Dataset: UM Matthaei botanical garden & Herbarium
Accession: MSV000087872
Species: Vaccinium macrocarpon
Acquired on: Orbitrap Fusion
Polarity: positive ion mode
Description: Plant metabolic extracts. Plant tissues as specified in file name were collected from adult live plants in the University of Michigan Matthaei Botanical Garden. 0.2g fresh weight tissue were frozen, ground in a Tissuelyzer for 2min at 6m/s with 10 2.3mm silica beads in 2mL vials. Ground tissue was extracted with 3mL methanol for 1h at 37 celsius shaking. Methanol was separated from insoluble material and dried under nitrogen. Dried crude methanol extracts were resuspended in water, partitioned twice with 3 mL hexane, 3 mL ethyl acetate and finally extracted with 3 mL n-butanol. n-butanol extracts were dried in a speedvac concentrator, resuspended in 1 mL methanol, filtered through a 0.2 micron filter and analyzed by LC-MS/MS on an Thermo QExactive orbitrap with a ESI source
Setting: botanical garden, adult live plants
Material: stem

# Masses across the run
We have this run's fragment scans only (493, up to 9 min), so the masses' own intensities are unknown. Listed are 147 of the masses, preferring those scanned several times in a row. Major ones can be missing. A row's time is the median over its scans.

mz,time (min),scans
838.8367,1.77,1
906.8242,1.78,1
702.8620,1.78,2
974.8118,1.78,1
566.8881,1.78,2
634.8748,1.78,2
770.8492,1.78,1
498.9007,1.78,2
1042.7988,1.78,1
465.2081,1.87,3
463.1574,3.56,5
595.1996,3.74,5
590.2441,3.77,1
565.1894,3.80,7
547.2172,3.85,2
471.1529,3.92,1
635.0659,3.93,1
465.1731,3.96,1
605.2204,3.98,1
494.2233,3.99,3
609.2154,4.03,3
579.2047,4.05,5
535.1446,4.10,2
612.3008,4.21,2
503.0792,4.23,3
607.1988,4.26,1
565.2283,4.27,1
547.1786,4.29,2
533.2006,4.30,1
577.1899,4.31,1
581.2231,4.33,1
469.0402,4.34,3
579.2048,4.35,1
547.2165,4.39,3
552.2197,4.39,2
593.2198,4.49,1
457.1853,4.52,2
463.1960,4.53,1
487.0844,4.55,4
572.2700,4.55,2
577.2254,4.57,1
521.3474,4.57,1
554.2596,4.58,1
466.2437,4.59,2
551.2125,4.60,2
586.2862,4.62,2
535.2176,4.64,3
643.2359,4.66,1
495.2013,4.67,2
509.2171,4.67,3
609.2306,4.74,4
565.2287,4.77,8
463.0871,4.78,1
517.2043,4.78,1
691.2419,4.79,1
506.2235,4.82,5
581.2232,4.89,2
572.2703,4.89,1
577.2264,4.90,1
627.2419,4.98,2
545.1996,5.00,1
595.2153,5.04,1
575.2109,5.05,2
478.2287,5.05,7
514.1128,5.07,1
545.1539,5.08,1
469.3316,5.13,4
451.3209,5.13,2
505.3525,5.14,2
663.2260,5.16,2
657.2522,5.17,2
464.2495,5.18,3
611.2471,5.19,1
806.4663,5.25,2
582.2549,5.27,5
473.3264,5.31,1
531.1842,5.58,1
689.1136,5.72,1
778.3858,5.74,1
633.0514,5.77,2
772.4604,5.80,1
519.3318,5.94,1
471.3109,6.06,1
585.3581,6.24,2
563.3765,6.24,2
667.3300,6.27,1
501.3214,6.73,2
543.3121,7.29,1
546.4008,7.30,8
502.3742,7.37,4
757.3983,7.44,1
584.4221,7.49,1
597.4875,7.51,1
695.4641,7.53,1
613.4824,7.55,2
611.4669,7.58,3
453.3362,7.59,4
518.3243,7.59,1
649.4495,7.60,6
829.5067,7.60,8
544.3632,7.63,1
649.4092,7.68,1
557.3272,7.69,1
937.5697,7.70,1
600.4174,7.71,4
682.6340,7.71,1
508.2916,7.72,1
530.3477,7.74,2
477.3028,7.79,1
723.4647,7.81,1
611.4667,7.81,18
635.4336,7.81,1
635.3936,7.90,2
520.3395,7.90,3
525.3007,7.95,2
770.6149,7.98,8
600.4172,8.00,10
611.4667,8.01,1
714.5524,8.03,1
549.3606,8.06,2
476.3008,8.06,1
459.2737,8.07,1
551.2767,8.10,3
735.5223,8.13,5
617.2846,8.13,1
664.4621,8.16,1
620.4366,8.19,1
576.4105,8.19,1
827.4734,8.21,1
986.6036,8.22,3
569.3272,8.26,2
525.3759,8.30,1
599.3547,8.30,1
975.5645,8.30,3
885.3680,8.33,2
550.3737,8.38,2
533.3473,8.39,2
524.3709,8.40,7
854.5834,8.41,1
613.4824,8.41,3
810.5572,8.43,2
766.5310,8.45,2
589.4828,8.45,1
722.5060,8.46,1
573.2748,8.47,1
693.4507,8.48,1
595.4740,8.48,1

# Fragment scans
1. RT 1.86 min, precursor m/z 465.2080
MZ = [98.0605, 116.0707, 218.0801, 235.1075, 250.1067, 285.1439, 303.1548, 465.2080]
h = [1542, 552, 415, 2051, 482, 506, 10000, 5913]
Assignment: [M+H]+ of C19H32N2O11; a weak lead is COC1=C(NC(CCC(N)=O)COC2OC(CO)C(O)C(O)C2O)CC(O)(CO)CC1=O or something close to it. Confidence 0.51.
Peak formulas, by exact mass: 98.0605 = C5H8NO+; 116.0707 = C5H10NO2+; 235.1075 = C12H15N2O3+; 250.1067 = C13H16NO4+; 285.1439 = C13H21N2O5+; 303.1548 = C13H23N2O6+; 465.2080 = C19H33N2O11+ precursor
Candidates for C19H32N2O11 [M+H]+, with the chance of each: 38% COC1=C(NC(CCC(N)=O)COC2OC(CO)C(O)C(O)C2O)CC(O)(CO)CC1=O; 18% COC1=C(NC(CCC(N)=O)COC2C(CO)OC(O)C(O)C2O)CC(O)(CO)CC1=O; 3% COC1=C(NC(CO)CCC(N)=O)CC(CO)(OC2C(CO)OC(O)C(O)C2O)CC1=O; 41% other

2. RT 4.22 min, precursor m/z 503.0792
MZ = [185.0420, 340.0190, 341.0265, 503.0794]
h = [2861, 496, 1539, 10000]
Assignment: [M+Na]+ of C21H20O13; a weak lead is Myricetin-3-O-galactoside, O=c1c(OC2OC(CO)C(O)C(O)C2O)c(-c2cc(O)c(O)c(O)c2)oc2cc(O)cc(O)c12 or something close to it. Confidence 0.65. Likely class: Flavonoids.
Peak formulas, by exact mass: 185.0420 = C6H10NaO5+; 340.0190 = C15H9NaO8+•; 341.0265 = C15H10NaO8+; 503.0794 = C21H20NaO13+ precursor

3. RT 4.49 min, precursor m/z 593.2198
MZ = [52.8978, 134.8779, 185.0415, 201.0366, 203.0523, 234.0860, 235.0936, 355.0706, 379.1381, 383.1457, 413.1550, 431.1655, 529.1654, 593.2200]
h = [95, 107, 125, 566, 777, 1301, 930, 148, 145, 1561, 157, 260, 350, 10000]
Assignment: [M+Na]+ of C27H38O13; a weak lead is Rourinoside, COc1cc(C(OC2OC(CO)C(O)C(O)C2O)C(CO)Oc2c(OC)cc(CCCO)cc2OC)ccc1O or something close to it. Confidence 0.52. Likely class: Lignan glycosides.
Peak formulas, by exact mass: 185.0415 = C6H10NaO5+; 201.0366 = C6H10NaO6+; 203.0523 = C6H12NaO6+; 234.0860 = C11H15NaO4+•; 235.0936 = C11H16NaO4+; 383.1457 = C20H24NaO6+; 593.2200 = C27H38NaO13+ precursor
Candidates for C27H38O13 [M+Na]+, with the chance of each: 42% Rourinoside, COc1cc(C(OC2OC(CO)C(O)C(O)C2O)C(CO)Oc2c(OC)cc(CCCO)cc2OC)ccc1O; 58% other

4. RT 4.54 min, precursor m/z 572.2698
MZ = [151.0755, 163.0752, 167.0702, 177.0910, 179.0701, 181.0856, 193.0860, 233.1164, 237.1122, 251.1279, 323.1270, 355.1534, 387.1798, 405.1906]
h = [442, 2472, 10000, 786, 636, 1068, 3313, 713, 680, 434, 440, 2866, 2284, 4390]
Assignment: [M+NH4]+ of C27H38O12; a weak lead is Ssioriside, COc1cc(CC(CO)C(COC2OCC(O)C(O)C2O)Cc2cc(OC)c(O)c(OC)c2)cc(OC)c1O or something close to it. Confidence 0.69. Likely class: Lignan glycosides.
Peak formulas, by exact mass: 151.0755 = C9H11O2+; 163.0752 = C10H11O2+; 167.0702 = C9H11O3+; 177.0910 = C11H13O2+; 179.0701 = C10H11O3+; 181.0856 = C10H13O3+; 193.0860 = C11H13O3+; 233.1164 = C14H17O3+; 237.1122 = C13H17O4+; 251.1279 = C14H19O4+; 405.1906 = C22H29O7+

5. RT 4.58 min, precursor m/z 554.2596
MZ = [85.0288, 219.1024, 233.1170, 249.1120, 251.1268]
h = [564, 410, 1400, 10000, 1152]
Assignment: [M+NH4]+ of C27H36O11; a weak lead is COc1cc(C2c3c(cc(OC)c(O)c3OC)CC(CO)C2COC2OC(C)C(O)C(O)C2O)ccc1O or something close to it. Confidence 0.52. Likely class: Lignan glycosides.
Peak formulas, by exact mass: 85.0288 = C4H5O2+; 219.1024 = C13H15O3+; 233.1170 = C14H17O3+; 249.1120 = C14H17O4+; 251.1268 = C14H19O4+

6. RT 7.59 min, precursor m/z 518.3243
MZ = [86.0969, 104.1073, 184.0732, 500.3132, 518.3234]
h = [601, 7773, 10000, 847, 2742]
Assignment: Fragments are those of a lysophosphatidylcholine. Mass fits LPC 18:3, C26H48NO7P, as [M+H]+.
Peak formulas, by exact mass: 86.0969 = C5H12N+; 104.1073 = C5H14NO+; 184.0732 = C5H15NO4P+; 500.3132 = C26H47NO6P+; 518.3234 = C26H49NO7P+ precursor

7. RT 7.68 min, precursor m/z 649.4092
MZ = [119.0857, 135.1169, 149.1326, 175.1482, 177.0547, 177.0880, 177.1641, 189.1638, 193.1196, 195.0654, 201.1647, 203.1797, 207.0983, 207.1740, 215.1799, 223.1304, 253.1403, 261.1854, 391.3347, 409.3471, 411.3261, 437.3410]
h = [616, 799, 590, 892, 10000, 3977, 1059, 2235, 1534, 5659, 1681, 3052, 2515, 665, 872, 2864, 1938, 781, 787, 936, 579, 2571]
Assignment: [M+H]+ of C40H56O7; a weak lead is Eucalyptolic acid, COc1cc(C=CC(=O)OC2C(O)CC3(C)C(CCC4(C)C3CC=C3C5CC(C)(C)CCC5(C(=O)O)CCC34C)C2(C)C)ccc1O or something close to it. Confidence 0.51. Likely class: Prenol lipids.
Peak formulas, by exact mass: 119.0857 = C9H11+; 135.1169 = C10H15+; 149.1326 = C11H17+; 175.1482 = C13H19+; 177.0547 = C10H9O3+; 177.1641 = C13H21+; 189.1638 = C14H21+; 195.0654 = C10H11O4+; 201.1647 = C15H21+; 203.1797 = C15H23+; 207.1740 = C14H23O+; 215.1799 = C16H23+; 261.1854 = C17H25O2+; 391.3347 = C29H43+; 409.3471 = C29H45O+; 411.3261 = C28H43O2+; 437.3410 = C30H45O2+

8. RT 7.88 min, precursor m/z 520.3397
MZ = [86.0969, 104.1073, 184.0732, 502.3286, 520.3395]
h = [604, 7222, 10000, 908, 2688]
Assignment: Fragments are those of a lysophosphatidylcholine. Mass fits LPC 18:2, C26H50NO7P, as [M+H]+.
Peak formulas, by exact mass: 86.0969 = C5H12N+; 104.1073 = C5H14NO+; 184.0732 = C5H15NO4P+; 502.3286 = C26H49NO6P+; 520.3395 = C26H51NO7P+ precursor

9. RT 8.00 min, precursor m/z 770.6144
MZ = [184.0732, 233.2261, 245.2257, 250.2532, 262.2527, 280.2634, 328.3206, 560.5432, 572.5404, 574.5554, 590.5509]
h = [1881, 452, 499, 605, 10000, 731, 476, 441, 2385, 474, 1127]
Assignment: Lipid HexCer 38:2;O3 (C44H83NO9, [M+H]+); chains and positions are not fixed. Confidence 0.93.
Peak formulas, by exact mass: 233.2261 = C17H29+; 245.2257 = C18H29+; 250.2532 = C17H32N+; 262.2527 = C18H32N+; 280.2634 = C18H34NO+; 328.3206 = C20H42NO2+; 560.5432 = C37H70NO2+; 572.5404 = C38H70NO2+; 574.5554 = C38H72NO2+; 590.5509 = C38H72NO3+

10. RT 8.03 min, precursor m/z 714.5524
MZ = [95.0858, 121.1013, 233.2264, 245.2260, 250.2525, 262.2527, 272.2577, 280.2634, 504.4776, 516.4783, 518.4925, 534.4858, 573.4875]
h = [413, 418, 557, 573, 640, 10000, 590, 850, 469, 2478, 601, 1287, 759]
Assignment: A weak lead: HexCer 34:2;O3, C40H75NO9, [M+H]+. Confidence 0.63.
Peak formulas, by exact mass: 95.0858 = C7H11+; 121.1013 = C9H13+; 233.2264 = C17H29+; 245.2260 = C18H29+; 250.2525 = C17H32N+; 262.2527 = C18H32N+; 272.2577 = C16H34NO2+; 280.2634 = C18H34NO+; 504.4776 = C33H62NO2+; 516.4783 = C34H62NO2+; 518.4925 = C34H64NO2+; 534.4858 = C34H64NO3+; 573.4875 = C37H65O4+

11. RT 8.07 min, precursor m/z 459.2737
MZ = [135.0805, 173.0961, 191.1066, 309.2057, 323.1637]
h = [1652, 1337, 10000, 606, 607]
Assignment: [M+H]+ of C27H38O6, probably CCCCOCCOCC(O)COc1ccc(C(C)(C)c2ccc(OCC3CO3)cc2)cc1. Confidence 0.70. Likely class: Benzene and substituted derivatives.
Peak formulas, by exact mass: 135.0805 = C9H11O+; 173.0961 = C12H13O+; 191.1066 = C12H15O2+; 309.2057 = C18H29O4+
Candidates for C27H38O6 [M+H]+, with the chance of each: 70% CCCCOCCOCC(O)COc1ccc(C(C)(C)c2ccc(OCC3CO3)cc2)cc1; 30% other

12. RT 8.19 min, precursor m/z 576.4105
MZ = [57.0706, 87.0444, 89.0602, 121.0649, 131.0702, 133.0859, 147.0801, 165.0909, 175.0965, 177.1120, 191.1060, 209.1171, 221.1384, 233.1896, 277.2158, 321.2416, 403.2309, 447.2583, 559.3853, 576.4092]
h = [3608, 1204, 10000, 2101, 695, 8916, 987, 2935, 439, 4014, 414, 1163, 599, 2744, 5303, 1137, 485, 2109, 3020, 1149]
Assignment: [M+NH4]+ of C30H54O9; best candidate, uncertain: Anapoe-X-114, CC(C)(C)CC(C)(C)c1ccc(OCCOCCOCCOCCOCCOCCOCCOCCO)cc1. Confidence 0.54.
Peak formulas, by exact mass: 57.0706 = C4H9+; 87.0444 = C4H7O2+; 89.0602 = C4H9O2+; 121.0649 = C8H9O+; 131.0702 = C6H11O3+; 133.0859 = C6H13O3+; 147.0801 = C10H11O+; 165.0909 = C10H13O2+; 175.0965 = C8H15O4+; 177.1120 = C8H17O4+; 191.1060 = C12H15O2+; 209.1171 = C12H17O3+; 221.1384 = C10H21O5+; 233.1896 = C16H25O+; 277.2158 = C18H29O2+; 447.2583 = C22H39O9+; 559.3853 = C30H55O9+; 576.4092 = C30H58NO9+ precursor
Candidates for C30H54O9 [M+NH4]+, with the chance of each: 54% Anapoe-X-114, CC(C)(C)CC(C)(C)c1ccc(OCCOCCOCCOCCOCCOCCOCCOCCO)cc1; 11% CCCCCCCCc1ccc(OCCOCCOCCOCCOCCOCCOCCOCCO)cc1; 35% other

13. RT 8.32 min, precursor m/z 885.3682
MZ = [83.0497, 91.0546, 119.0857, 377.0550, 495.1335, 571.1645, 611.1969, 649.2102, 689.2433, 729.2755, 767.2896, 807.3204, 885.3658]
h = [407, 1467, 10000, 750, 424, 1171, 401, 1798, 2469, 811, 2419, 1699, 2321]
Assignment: [M+H]+ of C53H58O8P2; best candidate, uncertain: CC(C)(c1ccccc1)c1ccc(OP2(=O)OCC3(CO2)COP(=O)(Oc2ccc(C(C)(C)c4ccccc4)cc2C(C)(C)c2ccccc2)OC3)c(C(C)(C)c2ccccc2)c1. Confidence 0.70.
Peak formulas, by exact mass: 83.0497 = C5H7O+; 91.0546 = C7H7+; 119.0857 = C9H11+; 377.0550 = C14H19O8P2+; 649.2102 = C35H39O8P2+; 729.2755 = C41H47O8P2+; 807.3204 = C47H53O8P2+; 885.3658 = C53H59O8P2+ precursor
Candidates for C53H58O8P2 [M+H]+, with the chance of each: 70% CC(C)(c1ccccc1)c1ccc(OP2(=O)OCC3(CO2)COP(=O)(Oc2ccc(C(C)(C)c4ccccc4)cc2C(C)(C)c2ccccc2)OC3)c(C(C)(C)c2ccccc2)c1; 30% other

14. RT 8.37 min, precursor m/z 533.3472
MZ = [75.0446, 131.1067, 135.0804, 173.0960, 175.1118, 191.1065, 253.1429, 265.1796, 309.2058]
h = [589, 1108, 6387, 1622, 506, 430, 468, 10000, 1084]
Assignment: [M+H]+ of C31H48O7, probably CCCCOCCOCC(O)COc1ccc(C(C)(C)c2ccc(OCC(O)COCCCC)cc2)cc1. Confidence 0.74. Likely class: Benzene and substituted derivatives.
Peak formulas, by exact mass: 75.0446 = C3H7O2+; 131.1067 = C7H15O2+; 135.0804 = C9H11O+; 173.0960 = C12H13O+; 175.1118 = C12H15O+; 191.1065 = C12H15O2+; 253.1429 = C14H21O4+; 265.1796 = C16H25O3+; 309.2058 = C18H29O4+
Candidates for C31H48O7 [M+H]+, with the chance of each: 74% CCCCOCCOCC(O)COc1ccc(C(C)(C)c2ccc(OCC(O)COCCCC)cc2)cc1; 26% other

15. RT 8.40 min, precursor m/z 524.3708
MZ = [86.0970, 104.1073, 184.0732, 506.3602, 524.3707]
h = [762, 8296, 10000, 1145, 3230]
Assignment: LPC 18:0, C26H54NO7P, [M+H]+; lysophosphatidylcholine by its class-specific fragments.
Peak formulas, by exact mass: 86.0970 = C5H12N+; 104.1073 = C5H14NO+; 184.0732 = C5H15NO4P+; 506.3602 = C26H53NO6P+; 524.3707 = C26H55NO7P+ precursor

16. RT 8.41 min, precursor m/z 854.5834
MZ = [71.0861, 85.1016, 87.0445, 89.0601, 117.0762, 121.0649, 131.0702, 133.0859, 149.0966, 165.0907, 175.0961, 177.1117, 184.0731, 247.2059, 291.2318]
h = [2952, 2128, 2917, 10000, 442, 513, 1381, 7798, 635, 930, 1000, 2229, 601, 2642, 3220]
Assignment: [M+NH4]+ of C43H80O15; a weak lead is CCCCCCCCCc1ccc(OCCOCCOCCOCCOCCOCCOCCOCCOCCOCCOCCOCCOCCOCCO)cc1 or something close to it. Confidence 0.52.
Peak formulas, by exact mass: 71.0861 = C5H11+; 85.1016 = C6H13+; 87.0445 = C4H7O2+; 89.0601 = C4H9O2+; 121.0649 = C8H9O+; 131.0702 = C6H11O3+; 133.0859 = C6H13O3+; 149.0966 = C10H13O+; 165.0907 = C10H13O2+; 175.0961 = C8H15O4+; 177.1117 = C8H17O4+; 247.2059 = C17H27O+; 291.2318 = C19H31O2+
Candidates for C43H80O15 [M+NH4]+, with the chance of each: 33% CCCCCCCCCc1ccc(OCCOCCOCCOCCOCCOCCOCCOCCOCCOCCOCCOCCOCCOCCO)cc1; 6% CCC(C)CCC(CC)c1ccc(OCCOCCOCCOCCOCCOCCOCCOCCOCCOCCOCCOCCOCCOCCO)cc1; 4% CCCCCCC(C)(C)c1ccc(OCCOCCOCCOCCOCCOCCOCCOCCOCCOCCOCCOCCOCCOCCO)cc1; 57% other

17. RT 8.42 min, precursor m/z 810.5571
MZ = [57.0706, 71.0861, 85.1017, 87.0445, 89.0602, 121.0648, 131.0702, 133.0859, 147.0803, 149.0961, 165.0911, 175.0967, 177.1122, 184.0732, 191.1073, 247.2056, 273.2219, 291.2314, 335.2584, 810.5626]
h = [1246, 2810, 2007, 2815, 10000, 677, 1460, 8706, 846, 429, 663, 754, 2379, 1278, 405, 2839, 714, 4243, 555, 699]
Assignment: [M+NH4]+ of C41H76O14; a weak lead is CCCCCCCCCc1ccc(OCCOCCOCCOCCOCCOCCOCCOCCOCCOCCOCCOCCOCCO)cc1 or something close to it. Confidence 0.52.
Peak formulas, by exact mass: 57.0706 = C4H9+; 71.0861 = C5H11+; 85.1017 = C6H13+; 87.0445 = C4H7O2+; 89.0602 = C4H9O2+; 121.0648 = C8H9O+; 131.0702 = C6H11O3+; 133.0859 = C6H13O3+; 147.0803 = C10H11O+; 149.0961 = C10H13O+; 165.0911 = C10H13O2+; 175.0967 = C8H15O4+; 177.1122 = C8H17O4+; 191.1073 = C12H15O2+; 247.2056 = C17H27O+; 273.2219 = C19H29O+; 291.2314 = C19H31O2+; 335.2584 = C21H35O3+; 810.5626 = C41H80NO14+ precursor
Candidates for C41H76O14 [M+NH4]+, with the chance of each: 23% CCCCCCCCCc1ccc(OCCOCCOCCOCCOCCOCCOCCOCCOCCOCCOCCOCCOCCO)cc1; 5% CCCCCCC(C)(C)c1ccc(OCCOCCOCCOCCOCCOCCOCCOCCOCCOCCOCCOCCOCCO)cc1; 5% CCC(C)CCC(CC)c1ccc(OCCOCCOCCOCCOCCOCCOCCOCCOCCOCCOCCOCCOCCO)cc1; 3% CCCCCC(C)(CC)c1ccc(OCCOCCOCCOCCOCCOCCOCCOCCOCCOCCOCCOCCOCCO)cc1; 64% other

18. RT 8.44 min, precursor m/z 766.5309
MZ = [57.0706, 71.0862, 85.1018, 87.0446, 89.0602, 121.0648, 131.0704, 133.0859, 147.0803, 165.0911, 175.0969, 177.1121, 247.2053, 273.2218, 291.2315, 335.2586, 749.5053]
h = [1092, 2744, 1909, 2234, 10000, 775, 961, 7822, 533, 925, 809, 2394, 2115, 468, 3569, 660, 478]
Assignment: [M+NH4]+ of C39H72O13; a weak lead is CCCCCCCCCc1ccc(OCCOCCOCCOCCOCCOCCOCCOCCOCCOCCOCCOCCO)cc1 or something close to it. Confidence 0.52.
Peak formulas, by exact mass: 57.0706 = C4H9+; 71.0862 = C5H11+; 85.1018 = C6H13+; 87.0446 = C4H7O2+; 89.0602 = C4H9O2+; 121.0648 = C8H9O+; 131.0704 = C6H11O3+; 133.0859 = C6H13O3+; 147.0803 = C10H11O+; 165.0911 = C10H13O2+; 175.0969 = C8H15O4+; 177.1121 = C8H17O4+; 247.2053 = C17H27O+; 273.2218 = C19H29O+; 291.2315 = C19H31O2+; 335.2586 = C21H35O3+; 749.5053 = C39H73O13+
Candidates for C39H72O13 [M+NH4]+, with the chance of each: 33% CCCCCCCCCc1ccc(OCCOCCOCCOCCOCCOCCOCCOCCOCCOCCOCCOCCO)cc1; 4% CCCCCCC(C)(C)c1ccc(OCCOCCOCCOCCOCCOCCOCCOCCOCCOCCOCCOCCO)cc1; 63% other

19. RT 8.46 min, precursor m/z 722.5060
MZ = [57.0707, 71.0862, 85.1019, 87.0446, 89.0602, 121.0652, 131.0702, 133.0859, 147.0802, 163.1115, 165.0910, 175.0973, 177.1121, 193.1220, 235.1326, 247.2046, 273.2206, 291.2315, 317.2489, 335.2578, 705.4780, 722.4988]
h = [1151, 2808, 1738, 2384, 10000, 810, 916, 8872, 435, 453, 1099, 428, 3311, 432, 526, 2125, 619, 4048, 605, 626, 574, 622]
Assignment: [M+NH4]+ of C37H68O12; a weak lead is CCCCCCCCCc1ccc(OCCOCCOCCOCCOCCOCCOCCOCCOCCOCCOCCO)cc1 or something close to it. Confidence 0.52. Likely class: Phenol ethers.
Peak formulas, by exact mass: 57.0707 = C4H9+; 71.0862 = C5H11+; 85.1019 = C6H13+; 87.0446 = C4H7O2+; 89.0602 = C4H9O2+; 121.0652 = C8H9O+; 131.0702 = C6H11O3+; 133.0859 = C6H13O3+; 147.0802 = C10H11O+; 163.1115 = C11H15O+; 165.0910 = C10H13O2+; 175.0973 = C8H15O4+; 177.1121 = C8H17O4+; 193.1220 = C12H17O2+; 235.1326 = C14H19O3+; 273.2206 = C19H29O+; 291.2315 = C19H31O2+; 317.2489 = C21H33O2+; 335.2578 = C21H35O3+; 705.4780 = C37H69O12+; 722.4988 = C37H72NO12+ precursor
Candidates for C37H68O12 [M+NH4]+, with the chance of each: 37% CCCCCCCCCc1ccc(OCCOCCOCCOCCOCCOCCOCCOCCOCCOCCOCCO)cc1; 11% CCCCCCC(C)(C)c1ccc(OCCOCCOCCOCCOCCOCCOCCOCCOCCOCCOCCO)cc1; 6% CCC(C)CCC(CC)c1ccc(OCCOCCOCCOCCOCCOCCOCCOCCOCCOCCOCCO)cc1; 46% other

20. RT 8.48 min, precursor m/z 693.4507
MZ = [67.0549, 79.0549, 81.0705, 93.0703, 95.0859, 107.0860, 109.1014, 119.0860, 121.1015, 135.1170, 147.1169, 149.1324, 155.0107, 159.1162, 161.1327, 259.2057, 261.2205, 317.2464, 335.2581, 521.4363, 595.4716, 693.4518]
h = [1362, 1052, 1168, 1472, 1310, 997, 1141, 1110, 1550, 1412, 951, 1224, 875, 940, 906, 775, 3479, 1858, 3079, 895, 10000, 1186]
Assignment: A weak lead: PA 36:6, C39H65O8P, [M+H]+. This scan alone may not settle the call. Confidence 0.66.
Peak formulas, by exact mass: 67.0549 = C5H7+; 79.0549 = C6H7+; 81.0705 = C6H9+; 93.0703 = C7H9+; 95.0859 = C7H11+; 107.0860 = C8H11+; 109.1014 = C8H13+; 119.0860 = C9H11+; 121.1015 = C9H13+; 135.1170 = C10H15+; 147.1169 = C11H15+; 149.1324 = C11H17+; 155.0107 = C3H8O5P+; 159.1162 = C12H15+; 161.1327 = C12H17+; 259.2057 = C18H27O+; 261.2205 = C18H29O+; 317.2464 = C21H33O2+; 335.2581 = C21H35O3+; 521.4363 = C36H57O2+; 595.4716 = C39H63O4+; 693.4518 = C39H66O8P+ precursor

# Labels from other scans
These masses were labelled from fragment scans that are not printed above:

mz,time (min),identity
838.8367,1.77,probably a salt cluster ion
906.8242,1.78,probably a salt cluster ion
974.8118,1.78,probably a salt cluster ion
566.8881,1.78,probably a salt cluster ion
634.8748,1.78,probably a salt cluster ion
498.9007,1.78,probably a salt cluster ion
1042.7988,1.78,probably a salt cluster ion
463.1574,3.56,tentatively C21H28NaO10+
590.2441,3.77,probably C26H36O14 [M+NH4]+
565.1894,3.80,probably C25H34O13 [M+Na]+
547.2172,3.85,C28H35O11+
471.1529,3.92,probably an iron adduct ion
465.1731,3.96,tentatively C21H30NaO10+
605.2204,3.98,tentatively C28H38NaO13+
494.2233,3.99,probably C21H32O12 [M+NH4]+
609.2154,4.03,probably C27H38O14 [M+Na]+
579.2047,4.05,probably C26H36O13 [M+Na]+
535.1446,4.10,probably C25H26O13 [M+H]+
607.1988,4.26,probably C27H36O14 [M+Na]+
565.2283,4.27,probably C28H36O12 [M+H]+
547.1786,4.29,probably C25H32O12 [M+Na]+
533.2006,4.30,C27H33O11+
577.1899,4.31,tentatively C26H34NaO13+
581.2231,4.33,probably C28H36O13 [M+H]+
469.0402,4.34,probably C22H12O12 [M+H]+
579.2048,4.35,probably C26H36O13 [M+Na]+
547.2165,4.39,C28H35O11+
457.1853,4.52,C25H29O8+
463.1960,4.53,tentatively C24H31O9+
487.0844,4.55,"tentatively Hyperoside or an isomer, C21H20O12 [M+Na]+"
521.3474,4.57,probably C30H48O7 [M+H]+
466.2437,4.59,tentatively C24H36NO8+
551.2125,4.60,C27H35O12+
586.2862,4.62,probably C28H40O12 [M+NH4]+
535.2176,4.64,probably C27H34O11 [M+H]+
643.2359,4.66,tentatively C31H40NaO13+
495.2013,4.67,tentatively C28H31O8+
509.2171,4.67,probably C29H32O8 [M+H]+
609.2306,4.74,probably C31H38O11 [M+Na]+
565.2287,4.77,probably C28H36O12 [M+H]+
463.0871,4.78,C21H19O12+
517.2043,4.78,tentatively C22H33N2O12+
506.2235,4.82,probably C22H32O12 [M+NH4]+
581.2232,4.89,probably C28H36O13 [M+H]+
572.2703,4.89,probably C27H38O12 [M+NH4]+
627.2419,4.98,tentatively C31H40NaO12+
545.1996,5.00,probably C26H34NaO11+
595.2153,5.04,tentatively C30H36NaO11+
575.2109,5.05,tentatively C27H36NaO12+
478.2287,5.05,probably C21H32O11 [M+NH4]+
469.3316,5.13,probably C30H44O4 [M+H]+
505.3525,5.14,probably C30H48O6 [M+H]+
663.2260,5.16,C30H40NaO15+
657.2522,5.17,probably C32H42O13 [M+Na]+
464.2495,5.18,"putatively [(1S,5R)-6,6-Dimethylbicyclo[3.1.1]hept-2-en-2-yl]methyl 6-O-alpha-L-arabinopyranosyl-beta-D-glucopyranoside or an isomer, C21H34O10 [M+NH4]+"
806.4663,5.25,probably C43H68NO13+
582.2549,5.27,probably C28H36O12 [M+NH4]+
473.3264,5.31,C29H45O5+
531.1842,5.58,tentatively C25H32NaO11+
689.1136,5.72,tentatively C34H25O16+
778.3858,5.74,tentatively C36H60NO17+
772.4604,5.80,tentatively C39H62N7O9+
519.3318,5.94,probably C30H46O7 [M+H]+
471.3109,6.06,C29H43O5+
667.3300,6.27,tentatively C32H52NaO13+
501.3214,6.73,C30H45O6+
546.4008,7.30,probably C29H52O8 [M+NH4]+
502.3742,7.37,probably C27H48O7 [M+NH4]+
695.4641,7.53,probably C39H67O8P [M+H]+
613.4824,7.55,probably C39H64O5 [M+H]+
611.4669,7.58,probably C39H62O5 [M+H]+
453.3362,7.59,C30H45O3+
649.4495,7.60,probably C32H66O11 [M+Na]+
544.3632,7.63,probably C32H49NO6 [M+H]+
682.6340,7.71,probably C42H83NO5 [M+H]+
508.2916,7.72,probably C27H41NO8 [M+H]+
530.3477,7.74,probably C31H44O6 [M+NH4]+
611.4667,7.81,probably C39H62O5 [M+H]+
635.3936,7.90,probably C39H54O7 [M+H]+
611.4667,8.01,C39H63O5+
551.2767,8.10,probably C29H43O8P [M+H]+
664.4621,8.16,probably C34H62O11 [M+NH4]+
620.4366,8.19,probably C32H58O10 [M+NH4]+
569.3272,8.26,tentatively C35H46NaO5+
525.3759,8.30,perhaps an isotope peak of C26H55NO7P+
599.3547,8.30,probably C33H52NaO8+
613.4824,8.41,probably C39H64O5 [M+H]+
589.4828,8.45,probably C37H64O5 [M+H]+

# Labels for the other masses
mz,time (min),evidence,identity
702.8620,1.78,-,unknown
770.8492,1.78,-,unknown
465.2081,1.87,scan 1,"tentatively COC1=C(NC(CCC(N)=O)COC2OC(CO)C(O)C(O)C2O)CC(O)(CO)CC1=O or an isomer, C19H32N2O11 [M+H]+"
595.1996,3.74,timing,probably [M+Na]+ of the molecule that gives 590.2441 (C26H36O14)
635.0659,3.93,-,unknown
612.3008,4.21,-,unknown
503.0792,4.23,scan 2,"tentatively Myricetin-3-O-galactoside or an isomer, C21H20O13 [M+Na]+"
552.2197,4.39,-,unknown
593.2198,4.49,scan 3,"tentatively Rourinoside or an isomer, C27H38O13 [M+Na]+"
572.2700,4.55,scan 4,"tentatively Ssioriside or an isomer, C27H38O12 [M+NH4]+"
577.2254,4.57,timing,probably [M+Na]+ of the molecule that gives 572.2700 (tentatively Ssioriside or an isomer)
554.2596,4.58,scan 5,"tentatively COc1cc(C2c3c(cc(OC)c(O)c3OC)CC(CO)C2COC2OC(C)C(O)C(O)C2O)ccc1O or an isomer, C27H36O11 [M+NH4]+"
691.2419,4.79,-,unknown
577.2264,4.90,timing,probably [M+Na]+ of the molecule that gives 572.2703 (C27H38O12)
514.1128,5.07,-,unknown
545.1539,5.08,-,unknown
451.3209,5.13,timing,probably [M+H-H2O]+ of the molecule that gives 469.3316 (C30H44O4)
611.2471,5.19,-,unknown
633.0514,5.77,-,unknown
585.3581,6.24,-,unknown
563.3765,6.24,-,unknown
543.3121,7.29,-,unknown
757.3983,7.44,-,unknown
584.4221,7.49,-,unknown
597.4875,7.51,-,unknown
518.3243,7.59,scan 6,"LPC 18:3, C26H48NO7P [M+H]+"
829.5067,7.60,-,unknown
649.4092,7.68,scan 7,"tentatively Eucalyptolic acid or an isomer, C40H56O7 [M+H]+"
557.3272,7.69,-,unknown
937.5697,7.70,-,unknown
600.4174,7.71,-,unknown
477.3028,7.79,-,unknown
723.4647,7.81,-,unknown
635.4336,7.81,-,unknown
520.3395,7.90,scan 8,"LPC 18:2, C26H50NO7P [M+H]+"
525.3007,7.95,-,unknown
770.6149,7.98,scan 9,"HexCer 38:2;O3, C44H83NO9 [M+H]+"
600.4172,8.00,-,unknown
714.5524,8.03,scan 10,"tentatively HexCer 34:2;O3, C40H75NO9 [M+H]+"
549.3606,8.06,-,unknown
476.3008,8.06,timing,"probably [M+NH4]+ of the molecule that gives 459.2737 (C27H38O6), usually a lab contaminant"
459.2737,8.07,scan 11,"likely CCCCOCCOCC(O)COc1ccc(C(C)(C)c2ccc(OCC3CO3)cc2)cc1, C27H38O6 [M+H]+, usually a lab contaminant"
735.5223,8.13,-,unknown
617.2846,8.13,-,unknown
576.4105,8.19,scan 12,"tentatively Anapoe-X-114, C30H54O9 [M+NH4]+, usually a lab contaminant"
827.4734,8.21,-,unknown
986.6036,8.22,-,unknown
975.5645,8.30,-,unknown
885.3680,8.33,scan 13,"tentatively CC(C)(c1ccccc1)c1ccc(OP2(=O)OCC3(CO2)COP(=O)(Oc2ccc(C(C)(C)c4ccccc4)cc2C(C)(C)c2ccccc2)OC3)c(C(C)(C)c2ccccc2)c1, C53H58O8P2 [M+H]+, usually a lab contaminant"
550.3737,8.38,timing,"probably [M+NH4]+ of the molecule that gives 533.3473 (C31H48O7), usually a lab contaminant"
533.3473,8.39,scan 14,"likely CCCCOCCOCC(O)COc1ccc(C(C)(C)c2ccc(OCC(O)COCCCC)cc2)cc1, C31H48O7 [M+H]+, usually a lab contaminant"
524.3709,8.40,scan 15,"LPC 18:0, C26H54NO7P [M+H]+"
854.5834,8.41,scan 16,"tentatively CCCCCCCCCc1ccc(OCCOCCOCCOCCOCCOCCOCCOCCOCCOCCOCCOCCOCCOCCO)cc1 or an isomer, C43H80O15 [M+NH4]+, usually a lab contaminant"
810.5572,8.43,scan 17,"tentatively CCCCCCCCCc1ccc(OCCOCCOCCOCCOCCOCCOCCOCCOCCOCCOCCOCCOCCO)cc1 or an isomer, C41H76O14 [M+NH4]+, usually a lab contaminant"
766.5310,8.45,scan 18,"tentatively CCCCCCCCCc1ccc(OCCOCCOCCOCCOCCOCCOCCOCCOCCOCCOCCOCCO)cc1 or an isomer, C39H72O13 [M+NH4]+, usually a lab contaminant"
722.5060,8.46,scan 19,"tentatively CCCCCCCCCc1ccc(OCCOCCOCCOCCOCCOCCOCCOCCOCCOCCOCCO)cc1 or an isomer, C37H68O12 [M+NH4]+, usually a lab contaminant"
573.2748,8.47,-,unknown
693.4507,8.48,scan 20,"tentatively PA 36:6, C39H65O8P [M+H]+"
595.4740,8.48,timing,probably [M+H-H2O]+ of the molecule that gives 613.4824 (C39H64O5)

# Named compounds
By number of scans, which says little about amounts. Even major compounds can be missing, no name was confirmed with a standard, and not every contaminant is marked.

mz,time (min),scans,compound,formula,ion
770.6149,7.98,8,HexCer 38:2;O3,C44H83NO9,[M+H]+
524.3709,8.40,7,LPC 18:0,C26H54NO7P,[M+H]+
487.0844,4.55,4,tentatively Hyperoside or an isomer,C21H20O12,[M+Na]+
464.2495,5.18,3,"putatively [(1S,5R)-6,6-Dimethylbicyclo[3.1.1]hept-2-en-2-yl]methyl 6-O-alpha-L-arabinopyranosyl-beta-D-glucopyranoside or an isomer",C21H34O10,[M+NH4]+
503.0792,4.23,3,tentatively Myricetin-3-O-galactoside or an isomer,C21H20O13,[M+Na]+
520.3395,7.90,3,LPC 18:2,C26H50NO7P,[M+H]+
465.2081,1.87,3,tentatively COC1=C(NC(CCC(N)=O)COC2OC(CO)C(O)C(O)C2O)CC(O)(CO)CC1=O or an isomer,C19H32N2O11,[M+H]+
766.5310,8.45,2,"tentatively CCCCCCCCCc1ccc(OCCOCCOCCOCCOCCOCCOCCOCCOCCOCCOCCOCCO)cc1 or an isomer, usually a lab contaminant",C39H72O13,[M+NH4]+
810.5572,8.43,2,"tentatively CCCCCCCCCc1ccc(OCCOCCOCCOCCOCCOCCOCCOCCOCCOCCOCCOCCOCCO)cc1 or an isomer, usually a lab contaminant",C41H76O14,[M+NH4]+
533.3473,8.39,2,"likely CCCCOCCOCC(O)COc1ccc(C(C)(C)c2ccc(OCC(O)COCCCC)cc2)cc1, usually a lab contaminant",C31H48O7,[M+H]+
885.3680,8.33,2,"tentatively CC(C)(c1ccccc1)c1ccc(OP2(=O)OCC3(CO2)COP(=O)(Oc2ccc(C(C)(C)c4ccccc4)cc2C(C)(C)c2ccccc2)OC3)c(C(C)(C)c2ccccc2)c1, usually a lab contaminant",C53H58O8P2,[M+H]+
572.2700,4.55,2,tentatively Ssioriside or an isomer,C27H38O12,[M+NH4]+
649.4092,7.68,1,tentatively Eucalyptolic acid or an isomer,C40H56O7,[M+H]+
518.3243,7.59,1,LPC 18:3,C26H48NO7P,[M+H]+
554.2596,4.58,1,tentatively COc1cc(C2c3c(cc(OC)c(O)c3OC)CC(CO)C2COC2OC(C)C(O)C(O)C2O)ccc1O or an isomer,C27H36O11,[M+NH4]+
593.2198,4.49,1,tentatively Rourinoside or an isomer,C27H38O13,[M+Na]+
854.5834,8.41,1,"tentatively CCCCCCCCCc1ccc(OCCOCCOCCOCCOCCOCCOCCOCCOCCOCCOCCOCCOCCOCCO)cc1 or an isomer, usually a lab contaminant",C43H80O15,[M+NH4]+
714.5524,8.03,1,tentatively HexCer 34:2;O3,C40H75NO9,[M+H]+
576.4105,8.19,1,"tentatively Anapoe-X-114, usually a lab contaminant",C30H54O9,[M+NH4]+
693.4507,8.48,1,tentatively PA 36:6,C39H65O8P,[M+H]+
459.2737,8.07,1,"likely CCCCOCCOCC(O)COc1ccc(C(C)(C)c2ccc(OCC3CO3)cc2)cc1, usually a lab contaminant",C27H38O6,[M+H]+
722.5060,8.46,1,"tentatively CCCCCCCCCc1ccc(OCCOCCOCCOCCOCCOCCOCCOCCOCCOCCOCCO)cc1 or an isomer, usually a lab contaminant",C37H68O12,[M+NH4]+